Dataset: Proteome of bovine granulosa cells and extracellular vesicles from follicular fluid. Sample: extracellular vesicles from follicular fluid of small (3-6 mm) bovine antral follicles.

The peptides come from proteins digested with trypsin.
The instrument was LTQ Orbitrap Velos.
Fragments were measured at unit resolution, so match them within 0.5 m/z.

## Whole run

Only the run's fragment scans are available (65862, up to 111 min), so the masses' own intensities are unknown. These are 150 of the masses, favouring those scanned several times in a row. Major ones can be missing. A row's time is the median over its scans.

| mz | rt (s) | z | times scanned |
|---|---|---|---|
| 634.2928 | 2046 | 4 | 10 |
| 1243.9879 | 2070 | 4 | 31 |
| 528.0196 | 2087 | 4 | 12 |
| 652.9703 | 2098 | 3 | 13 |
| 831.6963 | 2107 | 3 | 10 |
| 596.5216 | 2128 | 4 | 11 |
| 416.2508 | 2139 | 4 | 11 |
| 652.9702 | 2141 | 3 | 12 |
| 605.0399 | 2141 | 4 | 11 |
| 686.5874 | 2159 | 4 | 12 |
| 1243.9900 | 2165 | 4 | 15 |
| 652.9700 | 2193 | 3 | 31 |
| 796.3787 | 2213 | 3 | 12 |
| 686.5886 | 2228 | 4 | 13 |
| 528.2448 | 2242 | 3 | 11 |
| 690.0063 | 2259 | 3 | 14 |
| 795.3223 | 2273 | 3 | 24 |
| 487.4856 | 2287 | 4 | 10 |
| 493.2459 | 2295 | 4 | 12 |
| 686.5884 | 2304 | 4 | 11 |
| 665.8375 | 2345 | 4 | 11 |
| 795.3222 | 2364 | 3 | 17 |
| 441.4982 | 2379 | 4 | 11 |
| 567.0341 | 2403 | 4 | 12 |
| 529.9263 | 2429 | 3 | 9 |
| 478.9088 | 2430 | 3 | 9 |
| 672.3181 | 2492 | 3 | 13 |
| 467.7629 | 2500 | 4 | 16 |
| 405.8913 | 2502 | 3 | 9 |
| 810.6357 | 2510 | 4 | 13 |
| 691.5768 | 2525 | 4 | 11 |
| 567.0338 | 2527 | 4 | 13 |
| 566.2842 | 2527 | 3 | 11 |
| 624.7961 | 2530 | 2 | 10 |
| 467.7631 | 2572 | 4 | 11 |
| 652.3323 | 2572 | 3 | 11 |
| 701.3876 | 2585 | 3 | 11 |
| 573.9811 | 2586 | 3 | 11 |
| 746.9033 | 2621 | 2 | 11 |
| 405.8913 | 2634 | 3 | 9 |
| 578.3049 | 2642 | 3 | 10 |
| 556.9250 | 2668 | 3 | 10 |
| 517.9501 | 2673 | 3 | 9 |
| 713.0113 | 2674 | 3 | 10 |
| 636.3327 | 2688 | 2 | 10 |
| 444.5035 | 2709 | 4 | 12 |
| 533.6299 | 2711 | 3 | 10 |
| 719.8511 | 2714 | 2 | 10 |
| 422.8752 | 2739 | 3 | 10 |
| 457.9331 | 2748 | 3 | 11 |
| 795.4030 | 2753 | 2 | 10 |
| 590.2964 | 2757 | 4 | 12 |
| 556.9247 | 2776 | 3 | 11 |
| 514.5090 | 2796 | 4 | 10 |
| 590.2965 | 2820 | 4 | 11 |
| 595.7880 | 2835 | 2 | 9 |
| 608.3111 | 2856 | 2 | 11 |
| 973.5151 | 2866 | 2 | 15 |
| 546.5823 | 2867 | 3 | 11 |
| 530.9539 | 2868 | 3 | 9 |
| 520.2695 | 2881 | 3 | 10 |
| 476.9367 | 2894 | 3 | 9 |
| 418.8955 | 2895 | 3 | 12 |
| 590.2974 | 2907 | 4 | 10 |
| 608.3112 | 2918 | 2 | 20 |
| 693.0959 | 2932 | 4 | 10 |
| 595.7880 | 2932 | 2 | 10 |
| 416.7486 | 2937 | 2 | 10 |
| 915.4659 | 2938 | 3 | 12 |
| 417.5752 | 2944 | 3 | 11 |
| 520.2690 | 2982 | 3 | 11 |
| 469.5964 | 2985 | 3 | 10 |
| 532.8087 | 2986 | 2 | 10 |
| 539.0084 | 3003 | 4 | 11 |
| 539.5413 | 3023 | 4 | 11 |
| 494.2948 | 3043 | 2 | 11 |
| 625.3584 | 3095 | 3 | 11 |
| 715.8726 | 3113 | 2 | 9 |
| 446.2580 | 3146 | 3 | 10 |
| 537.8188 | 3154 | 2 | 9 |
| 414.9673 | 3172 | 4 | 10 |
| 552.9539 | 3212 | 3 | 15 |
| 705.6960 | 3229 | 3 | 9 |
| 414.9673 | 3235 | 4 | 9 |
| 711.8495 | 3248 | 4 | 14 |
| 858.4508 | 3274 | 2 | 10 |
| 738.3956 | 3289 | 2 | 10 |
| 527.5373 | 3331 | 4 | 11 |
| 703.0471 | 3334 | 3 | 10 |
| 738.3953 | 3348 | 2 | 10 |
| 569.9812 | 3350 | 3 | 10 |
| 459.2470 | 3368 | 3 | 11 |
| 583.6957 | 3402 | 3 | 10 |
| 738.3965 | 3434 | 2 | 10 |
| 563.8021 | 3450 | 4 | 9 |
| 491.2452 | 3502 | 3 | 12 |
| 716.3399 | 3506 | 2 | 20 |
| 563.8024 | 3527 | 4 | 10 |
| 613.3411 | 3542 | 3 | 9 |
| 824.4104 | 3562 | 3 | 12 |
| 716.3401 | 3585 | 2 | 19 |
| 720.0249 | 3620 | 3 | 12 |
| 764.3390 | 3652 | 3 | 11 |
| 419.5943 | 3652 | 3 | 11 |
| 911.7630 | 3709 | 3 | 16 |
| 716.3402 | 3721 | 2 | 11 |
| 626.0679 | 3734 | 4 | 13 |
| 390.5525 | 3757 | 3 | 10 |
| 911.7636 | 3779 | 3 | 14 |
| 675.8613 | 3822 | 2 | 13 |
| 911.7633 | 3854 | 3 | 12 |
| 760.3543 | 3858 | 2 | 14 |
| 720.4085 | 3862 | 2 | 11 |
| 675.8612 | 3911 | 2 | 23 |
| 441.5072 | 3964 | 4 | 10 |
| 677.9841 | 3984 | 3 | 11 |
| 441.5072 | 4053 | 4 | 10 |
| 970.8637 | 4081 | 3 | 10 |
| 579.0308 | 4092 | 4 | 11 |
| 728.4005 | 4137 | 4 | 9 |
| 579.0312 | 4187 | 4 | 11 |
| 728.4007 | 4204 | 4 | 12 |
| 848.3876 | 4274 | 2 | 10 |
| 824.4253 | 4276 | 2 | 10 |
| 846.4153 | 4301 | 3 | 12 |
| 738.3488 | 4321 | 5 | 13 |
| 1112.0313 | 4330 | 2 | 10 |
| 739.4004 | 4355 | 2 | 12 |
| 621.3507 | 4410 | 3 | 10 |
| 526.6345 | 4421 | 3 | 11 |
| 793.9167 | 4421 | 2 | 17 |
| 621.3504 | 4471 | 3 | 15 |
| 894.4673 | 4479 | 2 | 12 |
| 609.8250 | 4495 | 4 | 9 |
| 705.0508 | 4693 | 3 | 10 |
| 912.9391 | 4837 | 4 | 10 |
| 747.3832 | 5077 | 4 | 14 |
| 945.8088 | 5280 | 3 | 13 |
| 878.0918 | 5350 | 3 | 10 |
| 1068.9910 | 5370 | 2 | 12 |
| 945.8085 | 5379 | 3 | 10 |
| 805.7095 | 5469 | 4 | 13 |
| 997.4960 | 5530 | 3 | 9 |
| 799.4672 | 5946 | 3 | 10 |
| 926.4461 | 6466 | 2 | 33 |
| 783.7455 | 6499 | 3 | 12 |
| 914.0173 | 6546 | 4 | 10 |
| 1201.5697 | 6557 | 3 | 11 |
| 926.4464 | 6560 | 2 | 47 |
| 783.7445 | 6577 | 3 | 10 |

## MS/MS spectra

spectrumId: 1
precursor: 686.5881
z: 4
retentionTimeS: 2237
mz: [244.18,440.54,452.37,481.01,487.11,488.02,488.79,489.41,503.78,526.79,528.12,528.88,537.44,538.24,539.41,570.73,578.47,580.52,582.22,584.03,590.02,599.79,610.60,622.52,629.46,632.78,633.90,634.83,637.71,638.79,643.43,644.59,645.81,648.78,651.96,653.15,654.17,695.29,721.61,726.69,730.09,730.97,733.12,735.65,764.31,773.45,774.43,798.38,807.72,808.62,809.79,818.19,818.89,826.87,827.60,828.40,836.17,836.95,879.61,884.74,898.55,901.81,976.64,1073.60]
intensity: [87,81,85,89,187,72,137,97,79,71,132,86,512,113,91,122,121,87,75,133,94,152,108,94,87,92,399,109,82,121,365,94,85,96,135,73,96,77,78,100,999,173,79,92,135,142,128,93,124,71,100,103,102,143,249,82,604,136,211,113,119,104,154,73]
Call: VDKKNEGTYYSPSGSGPPPSGSHVAPK (firm)
Peak assignments: [(244.18, "y2"), (440.54, "y9++"), (537.44, "y11++"), (643.43, "b11++"), (695.29, "y7"), (730.09, "y16++"), (735.65, "b13++"), (773.45, "y17++"), (807.72, "b15++"), (836.17, "b16++"), (879.61, "y9"), (884.74, "b17++"), (976.64, "y10"), (1073.60, "y11")]

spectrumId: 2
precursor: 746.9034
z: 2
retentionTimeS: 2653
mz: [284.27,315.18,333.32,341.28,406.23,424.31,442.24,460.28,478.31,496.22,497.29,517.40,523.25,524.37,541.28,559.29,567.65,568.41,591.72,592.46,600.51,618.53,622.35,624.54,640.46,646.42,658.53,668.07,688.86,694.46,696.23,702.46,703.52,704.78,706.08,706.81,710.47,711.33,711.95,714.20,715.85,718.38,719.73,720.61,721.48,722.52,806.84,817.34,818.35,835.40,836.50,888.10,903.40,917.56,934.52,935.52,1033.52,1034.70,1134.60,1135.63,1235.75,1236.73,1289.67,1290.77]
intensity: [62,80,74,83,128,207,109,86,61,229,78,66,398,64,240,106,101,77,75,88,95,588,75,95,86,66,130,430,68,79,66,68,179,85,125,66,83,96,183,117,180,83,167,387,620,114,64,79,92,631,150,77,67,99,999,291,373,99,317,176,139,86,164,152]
Call: SAVTTVVNPKYEGK (firm)
Peak assignments: [(315.18, "y3-H2O"), (333.32, "y3"), (341.28, "b4-H2O"), (442.24, "b5-H2O"), (460.28, "b5"), (478.31, "y4-H2O"), (496.22, "y4"), (497.29, "y4 M+1"), (517.40, "y9++"), (541.28, "b6-H2O"), (559.29, "b6"), (618.53, "y11++"), (668.07, "y12++"), (694.46, "y13-H2O++"), (703.52, "y13++"), (721.48, "y6"), (722.52, "y6 M+1"), (817.34, "y7-H2O"), (818.35, "y7-NH3"), (835.40, "y7"), (836.50, "y7 M+1"), (917.56, "y8-NH3"), (934.52, "y8"), (935.52, "y8 M+1"), (1033.52, "y9"), (1034.70, "y9 M+1"), (1134.60, "y10"), (1135.63, "y10 M+1"), (1235.75, "y11"), (1236.73, "y11 M+1"), (1289.67, "b12"), (1290.77, "b12 M+1")]

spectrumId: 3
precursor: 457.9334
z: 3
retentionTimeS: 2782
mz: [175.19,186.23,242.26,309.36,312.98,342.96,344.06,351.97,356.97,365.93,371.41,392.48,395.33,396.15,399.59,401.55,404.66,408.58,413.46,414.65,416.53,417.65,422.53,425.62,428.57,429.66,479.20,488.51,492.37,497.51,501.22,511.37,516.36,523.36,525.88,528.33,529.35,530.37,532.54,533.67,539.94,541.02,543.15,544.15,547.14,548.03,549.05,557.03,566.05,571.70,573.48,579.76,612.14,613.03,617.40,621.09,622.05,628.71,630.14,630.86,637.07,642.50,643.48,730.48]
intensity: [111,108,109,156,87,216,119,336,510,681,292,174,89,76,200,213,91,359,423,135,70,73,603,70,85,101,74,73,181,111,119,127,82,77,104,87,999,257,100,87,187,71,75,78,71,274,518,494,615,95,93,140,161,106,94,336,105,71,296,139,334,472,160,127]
Call: IQHHTLLASPVR (firm)
Peak assignments: [(175.19, "y1"), (242.26, "b2"), (309.36, "b5++"), (356.97, "b6-H2O++"), (365.93, "b6++"), (371.41, "y3"), (413.46, "b7-H2O++"), (422.53, "b7++"), (497.51, "y9++"), (511.37, "y5-H2O"), (516.36, "b4"), (529.35, "y5"), (530.37, "y5 M+1"), (566.05, "y10++"), (617.40, "b5"), (630.14, "y11++"), (642.50, "y6"), (643.48, "y6 M+1"), (730.48, "b6")]

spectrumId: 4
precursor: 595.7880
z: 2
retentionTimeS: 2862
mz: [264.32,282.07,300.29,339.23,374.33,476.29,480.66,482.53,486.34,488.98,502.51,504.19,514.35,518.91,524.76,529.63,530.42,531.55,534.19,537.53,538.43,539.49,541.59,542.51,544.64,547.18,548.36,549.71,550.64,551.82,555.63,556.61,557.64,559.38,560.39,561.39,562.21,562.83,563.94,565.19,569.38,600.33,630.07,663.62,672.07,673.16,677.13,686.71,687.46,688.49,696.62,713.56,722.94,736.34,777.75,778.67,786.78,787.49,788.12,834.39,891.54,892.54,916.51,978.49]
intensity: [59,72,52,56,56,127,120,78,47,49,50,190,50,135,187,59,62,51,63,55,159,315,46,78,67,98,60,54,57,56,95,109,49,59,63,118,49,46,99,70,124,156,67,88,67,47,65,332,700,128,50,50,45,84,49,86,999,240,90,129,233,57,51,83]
Call: DPSGFSPEVQK (firm)
Peak assignments: [(282.07, "b3-H2O"), (300.29, "b3"), (339.23, "b4-H2O"), (374.33, "y3"), (476.29, "a5"), (504.19, "b5"), (538.43, "y10++"), (600.33, "y5"), (687.46, "y6"), (688.49, "y6 M+1"), (834.39, "y7"), (891.54, "y8"), (892.54, "y8 M+1"), (916.51, "b9"), (978.49, "y9")]

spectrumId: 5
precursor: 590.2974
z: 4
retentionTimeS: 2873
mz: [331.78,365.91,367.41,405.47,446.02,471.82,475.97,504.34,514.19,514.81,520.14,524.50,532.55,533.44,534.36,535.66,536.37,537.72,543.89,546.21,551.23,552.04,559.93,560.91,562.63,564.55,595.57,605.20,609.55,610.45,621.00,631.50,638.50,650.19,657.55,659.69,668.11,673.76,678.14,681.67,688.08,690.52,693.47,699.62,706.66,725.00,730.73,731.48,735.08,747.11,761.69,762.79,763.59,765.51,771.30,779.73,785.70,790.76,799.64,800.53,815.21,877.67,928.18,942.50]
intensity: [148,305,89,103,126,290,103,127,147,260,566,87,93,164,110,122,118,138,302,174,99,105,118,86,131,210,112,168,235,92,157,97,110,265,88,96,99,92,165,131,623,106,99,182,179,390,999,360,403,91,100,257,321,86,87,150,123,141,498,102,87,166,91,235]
Call: APELGHGVEGGNVAKPDPEVTER (firm)
Peak assignments: [(331.78, "b7++"), (365.91, "y6++"), (504.34, "y4"), (543.89, "b17+++"), (559.93, "b12++"), (605.20, "b6"), (609.55, "b13++"), (621.00, "y11++"), (678.14, "y12++"), (688.08, "y20+++"), (706.66, "y13++"), (730.73, "y21+++ or y6"), (735.08, "y14++"), (799.64, "y15++"), (815.21, "b17++"), (877.67, "y17++"), (928.18, "b19++"), (942.50, "y8")]

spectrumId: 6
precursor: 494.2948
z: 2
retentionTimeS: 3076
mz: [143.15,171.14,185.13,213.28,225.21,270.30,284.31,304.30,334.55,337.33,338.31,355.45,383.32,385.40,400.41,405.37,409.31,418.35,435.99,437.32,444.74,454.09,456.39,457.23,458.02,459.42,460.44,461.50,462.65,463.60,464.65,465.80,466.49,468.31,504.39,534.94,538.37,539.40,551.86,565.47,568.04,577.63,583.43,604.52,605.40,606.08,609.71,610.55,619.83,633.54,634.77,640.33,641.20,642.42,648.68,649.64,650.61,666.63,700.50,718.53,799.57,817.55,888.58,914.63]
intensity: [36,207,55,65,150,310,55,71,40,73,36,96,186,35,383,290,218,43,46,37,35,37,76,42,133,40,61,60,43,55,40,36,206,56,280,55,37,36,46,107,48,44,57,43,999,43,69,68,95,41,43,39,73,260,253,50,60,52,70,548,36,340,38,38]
Call: VAVLTVTER (firm)
Peak assignments: [(143.15, "a2"), (171.14, "b2"), (270.30, "b3"), (304.30, "y2"), (355.45, "a4"), (383.32, "b4"), (400.41, "y7-H2O++"), (405.37, "y3"), (409.31, "y7++"), (456.39, "a5"), (466.49, "b5-H2O"), (504.39, "y4"), (565.47, "b6-H2O"), (583.43, "b6"), (605.40, "y5"), (700.50, "y6-H2O"), (718.53, "y6"), (799.57, "y7-H2O"), (817.55, "y7"), (888.58, "y8")]

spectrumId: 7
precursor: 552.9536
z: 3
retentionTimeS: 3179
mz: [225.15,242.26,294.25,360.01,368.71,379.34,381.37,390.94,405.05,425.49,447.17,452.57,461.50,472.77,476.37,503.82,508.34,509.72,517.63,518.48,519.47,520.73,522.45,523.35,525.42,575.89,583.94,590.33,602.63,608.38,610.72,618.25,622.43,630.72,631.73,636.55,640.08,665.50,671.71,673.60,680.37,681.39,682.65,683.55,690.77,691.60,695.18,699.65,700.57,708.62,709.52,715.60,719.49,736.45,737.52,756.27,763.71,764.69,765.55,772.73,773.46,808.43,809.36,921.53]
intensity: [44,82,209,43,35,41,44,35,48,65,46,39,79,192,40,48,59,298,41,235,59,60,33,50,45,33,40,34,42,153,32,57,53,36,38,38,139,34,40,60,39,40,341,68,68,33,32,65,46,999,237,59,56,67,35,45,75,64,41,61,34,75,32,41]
Call: IQHQDWLQGKEFK (firm)
Peak assignments: [(225.15, "b2-NH3"), (242.26, "b2"), (294.25, "y2"), (368.71, "y6++"), (379.34, "b3"), (472.77, "y11+++"), (518.48, "y8++"), (575.89, "y9++"), (590.33, "y5-H2O"), (608.38, "y5"), (622.43, "b5"), (640.08, "y10++"), (682.65, "b11++"), (708.62, "y11++"), (736.45, "y6"), (737.52, "y6 M+1"), (808.43, "b6"), (809.36, "b6 M+1"), (921.53, "b7")]

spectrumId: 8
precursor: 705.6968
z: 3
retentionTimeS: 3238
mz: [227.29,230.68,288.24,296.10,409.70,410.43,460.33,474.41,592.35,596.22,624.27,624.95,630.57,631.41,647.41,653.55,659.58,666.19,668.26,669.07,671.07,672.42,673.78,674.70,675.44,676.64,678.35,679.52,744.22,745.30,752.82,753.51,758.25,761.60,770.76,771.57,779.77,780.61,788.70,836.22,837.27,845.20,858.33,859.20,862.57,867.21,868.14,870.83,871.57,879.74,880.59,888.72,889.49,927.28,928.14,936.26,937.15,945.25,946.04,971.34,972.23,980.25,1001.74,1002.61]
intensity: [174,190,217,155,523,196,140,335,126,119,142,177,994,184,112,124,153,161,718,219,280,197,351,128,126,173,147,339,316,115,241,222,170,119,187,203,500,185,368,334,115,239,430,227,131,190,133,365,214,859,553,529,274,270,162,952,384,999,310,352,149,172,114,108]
Call: ILISLATGNREEGGEDRER (firm)
Peak assignments: [(227.29, "b2"), (230.68, "y3++"), (288.24, "y4++"), (409.70, "y7++"), (460.33, "y3"), (474.41, "y8++"), (630.57, "y17+++"), (668.26, "y18+++"), (673.78, "y11++"), (678.35, "b13++"), (752.82, "y13++"), (770.76, "b15++"), (788.70, "y14++"), (845.20, "y15++"), (888.72, "y16++"), (945.25, "y17++"), (971.34, "b18++"), (1001.74, "y18++")]

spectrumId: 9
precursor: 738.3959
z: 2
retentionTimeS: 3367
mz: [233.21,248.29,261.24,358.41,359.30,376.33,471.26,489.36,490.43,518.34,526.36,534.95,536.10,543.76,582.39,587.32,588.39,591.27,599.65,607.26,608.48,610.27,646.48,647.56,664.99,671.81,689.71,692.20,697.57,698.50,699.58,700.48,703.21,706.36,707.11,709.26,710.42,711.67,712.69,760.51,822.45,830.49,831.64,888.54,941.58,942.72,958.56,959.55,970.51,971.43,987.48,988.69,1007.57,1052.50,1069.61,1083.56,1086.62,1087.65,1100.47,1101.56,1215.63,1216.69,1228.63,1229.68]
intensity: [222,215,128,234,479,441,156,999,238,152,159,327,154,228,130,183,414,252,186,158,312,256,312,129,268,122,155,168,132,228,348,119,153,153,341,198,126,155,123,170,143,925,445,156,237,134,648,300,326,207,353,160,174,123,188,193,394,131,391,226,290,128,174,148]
Call: FLEQQNQVLQTK (firm)
Peak assignments: [(233.21, "a2"), (248.29, "y2"), (261.24, "b2"), (376.33, "y3"), (489.36, "y4"), (490.43, "y4 M+1"), (518.34, "b4"), (588.39, "y5"), (608.48, "y10++"), (646.48, "b5"), (647.56, "b5 M+1"), (664.99, "y11++"), (760.51, "b6"), (830.49, "y7"), (831.64, "y7 M+1"), (888.54, "b7"), (958.56, "y8"), (959.55, "y8 M+1"), (970.51, "b8-NH3"), (971.43, "b8-NH3 M+1"), (987.48, "b8"), (1069.61, "y9-NH3"), (1083.56, "b9-NH3"), (1086.62, "y9"), (1087.65, "y9 M+1"), (1100.47, "b9"), (1101.56, "b9 M+1"), (1215.63, "y10"), (1216.69, "y10 M+1"), (1228.63, "b10"), (1229.68, "b10 M+1")]

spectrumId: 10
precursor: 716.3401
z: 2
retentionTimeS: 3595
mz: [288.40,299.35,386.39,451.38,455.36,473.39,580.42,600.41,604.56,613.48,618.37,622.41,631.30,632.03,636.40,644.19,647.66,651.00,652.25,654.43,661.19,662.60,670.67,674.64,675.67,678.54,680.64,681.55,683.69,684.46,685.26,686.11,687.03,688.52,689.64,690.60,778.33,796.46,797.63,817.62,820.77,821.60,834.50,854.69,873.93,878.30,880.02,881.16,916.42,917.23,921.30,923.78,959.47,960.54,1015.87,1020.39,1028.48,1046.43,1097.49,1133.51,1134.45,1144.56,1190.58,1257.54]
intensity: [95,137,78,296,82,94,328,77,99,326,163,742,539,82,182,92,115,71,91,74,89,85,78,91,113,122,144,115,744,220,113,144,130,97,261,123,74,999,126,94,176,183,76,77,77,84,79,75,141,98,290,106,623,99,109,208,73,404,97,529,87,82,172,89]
Call: GLQSSYSEEYLR (firm)
Peak assignments: [(288.40, "y2"), (299.35, "b3"), (386.39, "b4"), (451.38, "y3"), (455.36, "b5-H2O"), (473.39, "b5"), (580.42, "y4"), (618.37, "b6-H2O"), (622.41, "y10-H2O++"), (631.30, "y10++"), (636.40, "b6"), (778.33, "y6-H2O"), (796.46, "y6"), (797.63, "y6 M+1"), (834.50, "b8-H2O"), (959.47, "y7"), (960.54, "y7 M+1"), (1028.48, "y8-H2O"), (1046.43, "y8"), (1133.51, "y9"), (1134.45, "y9 M+1"), (1144.56, "b10"), (1257.54, "b11")]

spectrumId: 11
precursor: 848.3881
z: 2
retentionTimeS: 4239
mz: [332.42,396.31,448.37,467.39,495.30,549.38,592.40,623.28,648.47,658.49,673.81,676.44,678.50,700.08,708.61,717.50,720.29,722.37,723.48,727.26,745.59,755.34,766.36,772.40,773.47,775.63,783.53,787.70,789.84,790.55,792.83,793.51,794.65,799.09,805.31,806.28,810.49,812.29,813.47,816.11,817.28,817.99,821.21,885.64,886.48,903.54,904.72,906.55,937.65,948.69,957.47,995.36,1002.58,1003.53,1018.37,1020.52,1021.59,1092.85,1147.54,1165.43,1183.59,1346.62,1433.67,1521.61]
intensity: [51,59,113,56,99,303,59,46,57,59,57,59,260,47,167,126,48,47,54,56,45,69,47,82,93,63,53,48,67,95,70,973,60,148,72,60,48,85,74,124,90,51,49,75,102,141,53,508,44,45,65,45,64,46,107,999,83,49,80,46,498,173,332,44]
Call: VYSYYNLDETC(cam)IR (firm)
Peak assignments: [(448.37, "y3"), (495.30, "b4-H2O"), (549.38, "y4"), (592.40, "y9++"), (648.47, "a5"), (658.49, "b5-H2O"), (673.81, "y10++"), (676.44, "b5"), (678.50, "y5"), (708.61, "y11-H2O++"), (717.50, "y11++"), (772.40, "b6-H2O"), (773.47, "b6-NH3"), (793.51, "y6"), (794.65, "y6 M+1"), (799.09, "y12++"), (885.64, "b7-H2O"), (886.48, "b7-NH3"), (903.54, "b7"), (904.72, "b7 M+1"), (906.55, "y7"), (1002.58, "y8-H2O"), (1020.52, "y8"), (1021.59, "y8 M+1"), (1147.54, "b9"), (1183.59, "y9"), (1346.62, "y10"), (1433.67, "y11"), (1521.61, "b12")]

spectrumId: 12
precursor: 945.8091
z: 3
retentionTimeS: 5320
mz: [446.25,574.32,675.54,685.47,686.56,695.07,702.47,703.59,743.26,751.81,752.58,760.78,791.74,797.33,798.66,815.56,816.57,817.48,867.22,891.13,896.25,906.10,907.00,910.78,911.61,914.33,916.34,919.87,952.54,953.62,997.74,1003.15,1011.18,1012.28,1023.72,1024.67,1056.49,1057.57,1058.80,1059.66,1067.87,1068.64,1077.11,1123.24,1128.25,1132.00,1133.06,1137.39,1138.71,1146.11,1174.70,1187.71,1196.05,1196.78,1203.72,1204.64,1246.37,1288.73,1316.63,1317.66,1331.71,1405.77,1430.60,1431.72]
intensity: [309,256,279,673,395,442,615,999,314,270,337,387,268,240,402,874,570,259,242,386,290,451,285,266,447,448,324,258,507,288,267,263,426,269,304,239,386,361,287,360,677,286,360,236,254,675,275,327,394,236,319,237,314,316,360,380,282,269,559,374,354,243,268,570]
Call: TNRLAELEEFINGPNNAHIQQVGDR (firm)
Peak assignments: [(446.25, "y4"), (574.32, "y5"), (685.47, "b6"), (686.56, "b6 M+1"), (702.47, "y6"), (703.59, "y13++"), (760.78, "y14++ or y20+++"), (798.66, "b7"), (815.56, "y7"), (816.57, "y7 M+1"), (952.54, "y8"), (953.62, "y8 M+1"), (1011.18, "b18++"), (1023.72, "y9"), (1024.67, "y9 M+1"), (1056.49, "b9"), (1067.87, "b19++"), (1132.00, "b20++"), (1196.05, "b21++"), (1203.72, "b10"), (1316.63, "b11"), (1317.66, "b11 M+1"), (1405.77, "y13")]

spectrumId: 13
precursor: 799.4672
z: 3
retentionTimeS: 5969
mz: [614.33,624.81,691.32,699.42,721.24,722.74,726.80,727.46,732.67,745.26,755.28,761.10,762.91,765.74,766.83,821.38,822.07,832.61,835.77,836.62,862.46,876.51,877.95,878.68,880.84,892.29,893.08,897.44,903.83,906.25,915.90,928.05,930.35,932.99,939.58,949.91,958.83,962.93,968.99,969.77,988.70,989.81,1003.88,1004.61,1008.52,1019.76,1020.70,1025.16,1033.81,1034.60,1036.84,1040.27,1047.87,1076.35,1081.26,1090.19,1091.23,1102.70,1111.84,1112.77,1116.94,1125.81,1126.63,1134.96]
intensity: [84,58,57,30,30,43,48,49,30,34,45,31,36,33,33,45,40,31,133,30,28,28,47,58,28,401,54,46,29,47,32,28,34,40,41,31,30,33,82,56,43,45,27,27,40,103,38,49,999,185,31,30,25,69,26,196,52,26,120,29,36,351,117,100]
Call: STITSREIQTAVRLLLPGELAK (firm)
Peak assignments: [(614.33, "y6"), (727.46, "y7"), (835.77, "b15++"), (892.29, "b16++"), (968.99, "b18++"), (1033.81, "b19++"), (1090.19, "b20++"), (1125.81, "b21++")]

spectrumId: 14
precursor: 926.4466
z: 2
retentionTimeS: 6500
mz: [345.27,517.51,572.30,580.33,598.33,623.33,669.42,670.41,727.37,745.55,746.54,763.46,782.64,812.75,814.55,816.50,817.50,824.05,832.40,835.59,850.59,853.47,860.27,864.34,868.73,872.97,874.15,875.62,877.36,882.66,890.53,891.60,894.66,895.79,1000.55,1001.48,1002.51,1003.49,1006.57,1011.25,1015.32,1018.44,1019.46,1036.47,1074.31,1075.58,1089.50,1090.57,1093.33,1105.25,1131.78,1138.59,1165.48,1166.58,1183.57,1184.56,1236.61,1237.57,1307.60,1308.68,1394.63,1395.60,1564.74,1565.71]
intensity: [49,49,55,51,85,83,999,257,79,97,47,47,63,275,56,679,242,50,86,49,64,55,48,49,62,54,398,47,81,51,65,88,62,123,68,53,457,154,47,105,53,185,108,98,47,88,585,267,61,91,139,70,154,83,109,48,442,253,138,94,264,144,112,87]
Call: TWGLSAFSWFPYYAR (firm)
Peak assignments: [(345.27, "b3"), (572.30, "y4"), (598.33, "b6-H2O"), (669.42, "y5"), (670.41, "y5 M+1"), (763.46, "b7"), (816.50, "y6"), (817.50, "y6 M+1"), (832.40, "b8-H2O"), (850.59, "b8"), (1002.51, "y7"), (1003.49, "y7 M+1"), (1018.44, "b9-H2O"), (1019.46, "b9-H2O M+1"), (1036.47, "b9"), (1089.50, "y8"), (1090.57, "y8 M+1"), (1165.48, "b10-H2O"), (1166.58, "b10-H2O M+1"), (1183.57, "b10"), (1184.56, "b10 M+1"), (1236.61, "y9"), (1237.57, "y9 M+1"), (1307.60, "y10"), (1308.68, "y10 M+1"), (1394.63, "y11"), (1395.60, "y11 M+1"), (1564.74, "y13"), (1565.71, "y13 M+1")]

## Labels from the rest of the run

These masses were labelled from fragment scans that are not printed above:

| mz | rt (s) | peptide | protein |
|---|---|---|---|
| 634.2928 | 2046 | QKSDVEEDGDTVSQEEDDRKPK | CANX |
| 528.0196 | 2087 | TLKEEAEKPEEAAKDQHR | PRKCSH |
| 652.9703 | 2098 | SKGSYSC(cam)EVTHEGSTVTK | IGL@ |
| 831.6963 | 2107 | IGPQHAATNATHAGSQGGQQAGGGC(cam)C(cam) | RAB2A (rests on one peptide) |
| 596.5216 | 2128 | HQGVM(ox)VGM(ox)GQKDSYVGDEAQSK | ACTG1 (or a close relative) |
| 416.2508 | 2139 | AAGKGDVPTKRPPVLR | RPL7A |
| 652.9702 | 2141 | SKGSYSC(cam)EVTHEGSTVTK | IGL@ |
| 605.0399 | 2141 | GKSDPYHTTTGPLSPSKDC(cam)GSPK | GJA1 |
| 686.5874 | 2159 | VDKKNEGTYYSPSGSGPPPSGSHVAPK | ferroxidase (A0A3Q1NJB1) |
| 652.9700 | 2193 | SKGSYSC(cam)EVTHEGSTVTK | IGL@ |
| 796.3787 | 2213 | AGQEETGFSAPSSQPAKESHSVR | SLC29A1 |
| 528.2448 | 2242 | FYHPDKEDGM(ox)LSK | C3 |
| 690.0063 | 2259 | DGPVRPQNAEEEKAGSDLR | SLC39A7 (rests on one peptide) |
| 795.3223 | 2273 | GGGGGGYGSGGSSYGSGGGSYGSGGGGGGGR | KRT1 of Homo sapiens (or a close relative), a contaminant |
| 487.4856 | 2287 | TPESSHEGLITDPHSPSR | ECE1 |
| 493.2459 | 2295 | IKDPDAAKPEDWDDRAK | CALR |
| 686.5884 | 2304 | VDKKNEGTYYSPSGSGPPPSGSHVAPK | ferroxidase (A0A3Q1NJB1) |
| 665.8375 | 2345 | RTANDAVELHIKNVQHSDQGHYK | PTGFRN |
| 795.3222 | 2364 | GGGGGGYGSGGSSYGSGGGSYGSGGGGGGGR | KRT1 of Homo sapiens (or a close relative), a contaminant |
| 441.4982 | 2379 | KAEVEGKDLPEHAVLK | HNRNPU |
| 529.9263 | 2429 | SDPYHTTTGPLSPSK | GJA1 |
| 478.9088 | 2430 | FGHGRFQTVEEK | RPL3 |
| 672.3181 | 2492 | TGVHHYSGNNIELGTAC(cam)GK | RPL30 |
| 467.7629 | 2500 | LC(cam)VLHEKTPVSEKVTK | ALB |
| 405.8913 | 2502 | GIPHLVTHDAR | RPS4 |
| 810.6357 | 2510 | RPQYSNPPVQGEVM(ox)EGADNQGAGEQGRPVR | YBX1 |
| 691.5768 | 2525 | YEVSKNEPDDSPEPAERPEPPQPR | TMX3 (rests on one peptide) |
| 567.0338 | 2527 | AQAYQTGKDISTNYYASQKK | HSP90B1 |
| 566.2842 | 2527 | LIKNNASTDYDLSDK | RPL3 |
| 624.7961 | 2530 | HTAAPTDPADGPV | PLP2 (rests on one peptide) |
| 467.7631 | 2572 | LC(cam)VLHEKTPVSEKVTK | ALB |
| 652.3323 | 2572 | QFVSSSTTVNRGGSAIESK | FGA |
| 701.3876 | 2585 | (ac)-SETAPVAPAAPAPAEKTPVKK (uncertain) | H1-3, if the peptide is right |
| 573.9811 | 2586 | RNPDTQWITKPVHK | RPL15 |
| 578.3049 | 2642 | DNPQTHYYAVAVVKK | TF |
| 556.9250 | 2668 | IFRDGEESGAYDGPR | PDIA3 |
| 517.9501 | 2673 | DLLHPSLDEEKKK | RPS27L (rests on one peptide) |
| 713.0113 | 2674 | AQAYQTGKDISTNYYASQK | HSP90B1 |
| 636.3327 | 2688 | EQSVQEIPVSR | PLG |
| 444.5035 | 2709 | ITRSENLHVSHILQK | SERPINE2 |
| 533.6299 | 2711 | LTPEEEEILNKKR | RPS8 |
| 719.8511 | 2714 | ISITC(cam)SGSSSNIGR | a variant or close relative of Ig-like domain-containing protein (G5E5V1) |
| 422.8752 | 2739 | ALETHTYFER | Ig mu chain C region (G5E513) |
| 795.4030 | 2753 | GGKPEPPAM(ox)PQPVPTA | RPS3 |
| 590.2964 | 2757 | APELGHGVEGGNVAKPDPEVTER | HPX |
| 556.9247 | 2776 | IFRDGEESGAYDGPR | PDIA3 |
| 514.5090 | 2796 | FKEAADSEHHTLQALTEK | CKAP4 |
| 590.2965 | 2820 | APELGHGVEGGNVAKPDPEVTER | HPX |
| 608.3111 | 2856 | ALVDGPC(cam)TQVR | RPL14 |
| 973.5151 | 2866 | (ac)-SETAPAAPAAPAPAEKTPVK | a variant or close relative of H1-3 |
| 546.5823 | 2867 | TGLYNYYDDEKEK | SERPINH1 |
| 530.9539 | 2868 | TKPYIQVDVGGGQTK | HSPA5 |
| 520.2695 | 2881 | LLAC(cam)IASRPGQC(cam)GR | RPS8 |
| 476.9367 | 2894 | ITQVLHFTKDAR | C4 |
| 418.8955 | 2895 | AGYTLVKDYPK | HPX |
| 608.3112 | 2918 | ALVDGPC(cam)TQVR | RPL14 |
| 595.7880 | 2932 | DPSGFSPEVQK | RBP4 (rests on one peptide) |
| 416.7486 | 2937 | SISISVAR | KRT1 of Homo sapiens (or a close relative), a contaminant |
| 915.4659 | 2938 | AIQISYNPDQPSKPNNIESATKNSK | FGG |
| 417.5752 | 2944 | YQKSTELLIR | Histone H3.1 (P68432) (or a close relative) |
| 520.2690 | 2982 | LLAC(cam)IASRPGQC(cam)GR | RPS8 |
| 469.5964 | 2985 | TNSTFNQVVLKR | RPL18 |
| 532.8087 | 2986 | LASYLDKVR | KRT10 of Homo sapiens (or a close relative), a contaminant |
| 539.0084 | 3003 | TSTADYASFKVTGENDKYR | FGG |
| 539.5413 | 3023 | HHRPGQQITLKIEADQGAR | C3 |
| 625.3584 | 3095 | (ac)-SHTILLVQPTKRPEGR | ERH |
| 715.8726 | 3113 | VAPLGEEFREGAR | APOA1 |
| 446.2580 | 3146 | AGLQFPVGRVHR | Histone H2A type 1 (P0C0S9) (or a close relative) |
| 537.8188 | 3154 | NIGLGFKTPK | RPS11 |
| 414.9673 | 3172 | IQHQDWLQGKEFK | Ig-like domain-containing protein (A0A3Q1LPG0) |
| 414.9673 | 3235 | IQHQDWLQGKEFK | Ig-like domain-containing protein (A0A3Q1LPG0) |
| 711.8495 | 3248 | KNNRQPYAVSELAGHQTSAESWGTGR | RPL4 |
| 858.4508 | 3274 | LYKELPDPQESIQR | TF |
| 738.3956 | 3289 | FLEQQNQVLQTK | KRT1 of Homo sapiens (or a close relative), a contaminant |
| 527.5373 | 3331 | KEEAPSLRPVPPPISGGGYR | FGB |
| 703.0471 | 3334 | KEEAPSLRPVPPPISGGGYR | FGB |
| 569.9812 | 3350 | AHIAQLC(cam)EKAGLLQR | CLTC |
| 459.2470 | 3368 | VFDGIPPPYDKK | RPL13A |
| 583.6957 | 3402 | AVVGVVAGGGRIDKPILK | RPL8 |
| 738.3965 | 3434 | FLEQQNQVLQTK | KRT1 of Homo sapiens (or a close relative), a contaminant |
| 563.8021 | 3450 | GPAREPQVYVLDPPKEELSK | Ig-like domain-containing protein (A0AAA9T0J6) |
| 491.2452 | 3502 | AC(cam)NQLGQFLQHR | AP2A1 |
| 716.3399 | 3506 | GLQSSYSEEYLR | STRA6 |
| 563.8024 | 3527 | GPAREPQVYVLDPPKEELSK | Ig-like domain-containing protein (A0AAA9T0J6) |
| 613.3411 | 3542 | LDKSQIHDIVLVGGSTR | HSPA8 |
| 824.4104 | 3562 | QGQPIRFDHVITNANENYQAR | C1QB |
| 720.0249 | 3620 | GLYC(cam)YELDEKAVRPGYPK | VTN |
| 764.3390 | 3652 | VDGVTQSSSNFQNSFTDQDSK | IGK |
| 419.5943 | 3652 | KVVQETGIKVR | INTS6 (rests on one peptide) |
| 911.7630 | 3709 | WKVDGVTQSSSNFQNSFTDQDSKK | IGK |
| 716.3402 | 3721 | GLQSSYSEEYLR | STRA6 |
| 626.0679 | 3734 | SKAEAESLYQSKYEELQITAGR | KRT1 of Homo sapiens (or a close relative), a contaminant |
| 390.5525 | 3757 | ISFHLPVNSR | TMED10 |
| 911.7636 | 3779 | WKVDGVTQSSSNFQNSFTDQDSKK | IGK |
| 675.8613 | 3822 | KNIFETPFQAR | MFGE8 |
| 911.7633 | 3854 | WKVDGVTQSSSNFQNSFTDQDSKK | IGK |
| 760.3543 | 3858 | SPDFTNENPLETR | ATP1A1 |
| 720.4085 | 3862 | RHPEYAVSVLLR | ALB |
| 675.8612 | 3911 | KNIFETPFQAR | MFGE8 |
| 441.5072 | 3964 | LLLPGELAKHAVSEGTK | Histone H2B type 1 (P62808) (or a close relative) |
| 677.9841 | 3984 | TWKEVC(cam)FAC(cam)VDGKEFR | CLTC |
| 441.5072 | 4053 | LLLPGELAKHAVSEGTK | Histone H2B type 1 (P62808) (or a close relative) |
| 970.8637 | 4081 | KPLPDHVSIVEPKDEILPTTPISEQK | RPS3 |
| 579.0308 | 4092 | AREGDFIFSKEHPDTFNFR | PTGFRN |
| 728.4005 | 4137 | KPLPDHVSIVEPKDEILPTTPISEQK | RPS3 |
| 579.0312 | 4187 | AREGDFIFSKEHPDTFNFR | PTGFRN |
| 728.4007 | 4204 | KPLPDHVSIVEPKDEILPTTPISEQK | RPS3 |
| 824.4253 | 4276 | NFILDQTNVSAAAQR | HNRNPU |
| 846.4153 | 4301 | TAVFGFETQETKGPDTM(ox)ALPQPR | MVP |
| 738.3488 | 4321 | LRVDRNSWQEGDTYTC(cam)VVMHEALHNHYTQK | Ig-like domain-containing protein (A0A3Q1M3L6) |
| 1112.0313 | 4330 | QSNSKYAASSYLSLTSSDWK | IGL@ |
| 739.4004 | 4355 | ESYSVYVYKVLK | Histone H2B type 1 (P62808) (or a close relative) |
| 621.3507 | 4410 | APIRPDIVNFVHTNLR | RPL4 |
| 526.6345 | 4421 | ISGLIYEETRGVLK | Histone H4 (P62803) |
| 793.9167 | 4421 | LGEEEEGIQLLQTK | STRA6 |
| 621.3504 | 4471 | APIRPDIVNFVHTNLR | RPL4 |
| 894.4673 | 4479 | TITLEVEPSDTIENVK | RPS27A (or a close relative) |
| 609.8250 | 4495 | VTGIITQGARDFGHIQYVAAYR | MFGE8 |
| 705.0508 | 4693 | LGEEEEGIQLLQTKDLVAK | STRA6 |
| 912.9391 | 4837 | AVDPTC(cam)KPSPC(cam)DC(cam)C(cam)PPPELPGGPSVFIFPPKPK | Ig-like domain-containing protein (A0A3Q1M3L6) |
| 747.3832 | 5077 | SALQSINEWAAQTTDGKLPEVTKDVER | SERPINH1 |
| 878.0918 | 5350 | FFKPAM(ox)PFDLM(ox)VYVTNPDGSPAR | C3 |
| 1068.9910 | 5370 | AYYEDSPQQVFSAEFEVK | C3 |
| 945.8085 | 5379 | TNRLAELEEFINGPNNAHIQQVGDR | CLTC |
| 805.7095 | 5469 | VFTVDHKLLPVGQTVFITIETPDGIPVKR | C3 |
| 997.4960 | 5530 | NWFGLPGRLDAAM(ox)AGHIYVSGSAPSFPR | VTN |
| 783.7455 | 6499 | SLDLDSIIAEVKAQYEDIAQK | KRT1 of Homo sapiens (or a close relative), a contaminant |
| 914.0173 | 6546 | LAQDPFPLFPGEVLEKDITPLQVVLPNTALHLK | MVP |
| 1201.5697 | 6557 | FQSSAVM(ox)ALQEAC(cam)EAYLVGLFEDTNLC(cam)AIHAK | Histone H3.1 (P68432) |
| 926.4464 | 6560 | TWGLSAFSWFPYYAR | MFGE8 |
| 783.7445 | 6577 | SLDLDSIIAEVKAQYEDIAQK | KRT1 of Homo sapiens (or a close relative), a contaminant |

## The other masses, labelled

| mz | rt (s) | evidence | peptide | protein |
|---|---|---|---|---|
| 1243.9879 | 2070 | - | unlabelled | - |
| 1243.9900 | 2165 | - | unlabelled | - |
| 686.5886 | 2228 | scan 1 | VDKKNEGTYYSPSGSGPPPSGSHVAPK | ferroxidase (A0A3Q1NJB1) |
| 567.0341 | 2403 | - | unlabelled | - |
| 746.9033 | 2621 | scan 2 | SAVTTVVNPKYEGK | ITGB1 |
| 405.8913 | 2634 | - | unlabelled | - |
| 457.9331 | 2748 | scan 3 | IQHHTLLASPVR | A2M |
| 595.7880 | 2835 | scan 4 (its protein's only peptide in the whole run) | DPSGFSPEVQK | RBP4 (rests on one peptide) |
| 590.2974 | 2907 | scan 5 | APELGHGVEGGNVAKPDPEVTER | HPX |
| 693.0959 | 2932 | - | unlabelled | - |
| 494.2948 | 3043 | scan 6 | VAVLTVTER | EMID1 |
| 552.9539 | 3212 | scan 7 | IQHQDWLQGKEFK | Ig-like domain-containing protein (A0A3Q1LPG0) |
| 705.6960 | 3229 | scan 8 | ILISLATGNREEGGEDRER | ANXA6 |
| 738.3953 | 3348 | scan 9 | FLEQQNQVLQTK | KRT1 of Homo sapiens (or a close relative), a contaminant |
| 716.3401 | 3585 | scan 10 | GLQSSYSEEYLR | STRA6 |
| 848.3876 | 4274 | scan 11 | VYSYYNLDETC(cam)IR | C3 |
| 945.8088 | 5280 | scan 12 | TNRLAELEEFINGPNNAHIQQVGDR | CLTC |
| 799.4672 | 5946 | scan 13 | STITSREIQTAVRLLLPGELAK | Histone H2B type 1 (P62808) (or a close relative) |
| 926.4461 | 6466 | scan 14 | TWGLSAFSWFPYYAR | MFGE8 |

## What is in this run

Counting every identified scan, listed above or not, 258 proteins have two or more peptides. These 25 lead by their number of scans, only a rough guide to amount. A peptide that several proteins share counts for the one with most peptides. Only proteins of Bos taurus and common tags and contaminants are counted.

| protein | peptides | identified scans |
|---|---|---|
| Serine protease 1 (PRSS1, P00760) | 12 | 7255 |
| Lactadherin (MFGE8, Q95114) | 39 | 7184 |
| Clathrin heavy chain 1 (CLTC, P49951) | 83 | 3513 |
| Albumin (ALB, P02769) | 42 | 2364 |
| Complement C3 (C3, Q2UVX4) | 57 | 1621 |
| Histone H2B type 1 (P62808) (or a close relative) | 21 | 1530 |
| Keratin, type II cytoskeletal 1 (KRT1, P04264, Homo sapiens), a common contaminant | 19 | 1466 |
| Vitronectin (VTN, Q3ZBS7) | 19 | 1315 |
| Histone H2A type 1 (P0C0S9) | 13 | 1270 |
| Ig-like domain-containing protein (A0A3Q1M3L6) | 16 | 1199 |
| IGL@ protein (IGL@, Q3T101) | 15 | 1132 |
| Heat shock protein beta-1 (HSPB1, Q3T149) | 14 | 1106 |
| IGK protein (IGK, Q05B55) | 13 | 900 |
| Histone H4 (P62803) | 14 | 890 |
| Prostaglandin F2 receptor negative regulator (PTGFRN, F1MT41) | 27 | 880 |
| Fibrinogen alpha chain (FGA, P02672) | 20 | 687 |
| Serpin H1 (SERPINH1, Q2KJH6) | 20 | 642 |
| Ig-like domain-containing protein (A0AAA9T0J6) | 7 | 571 |
| Alpha-2-macroglobulin (A2M, Q7SIH1) | 24 | 548 |
| Apolipoprotein A-I (APOA1, P15497) | 25 | 540 |
| Large ribosomal subunit protein eL8 (RPL7A, Q2TBQ5) | 19 | 530 |
| Small ribosomal subunit protein eS8 (RPS8, Q5E958) | 11 | 521 |
| Large ribosomal subunit protein uL4 (RPL4, Q58DW0) | 17 | 503 |
| Glia-derived nexin (SERPINE2, A0AAA9S3N0) | 14 | 496 |
| Large ribosomal subunit protein eL6 (RPL6, Q58DQ3) | 12 | 472 |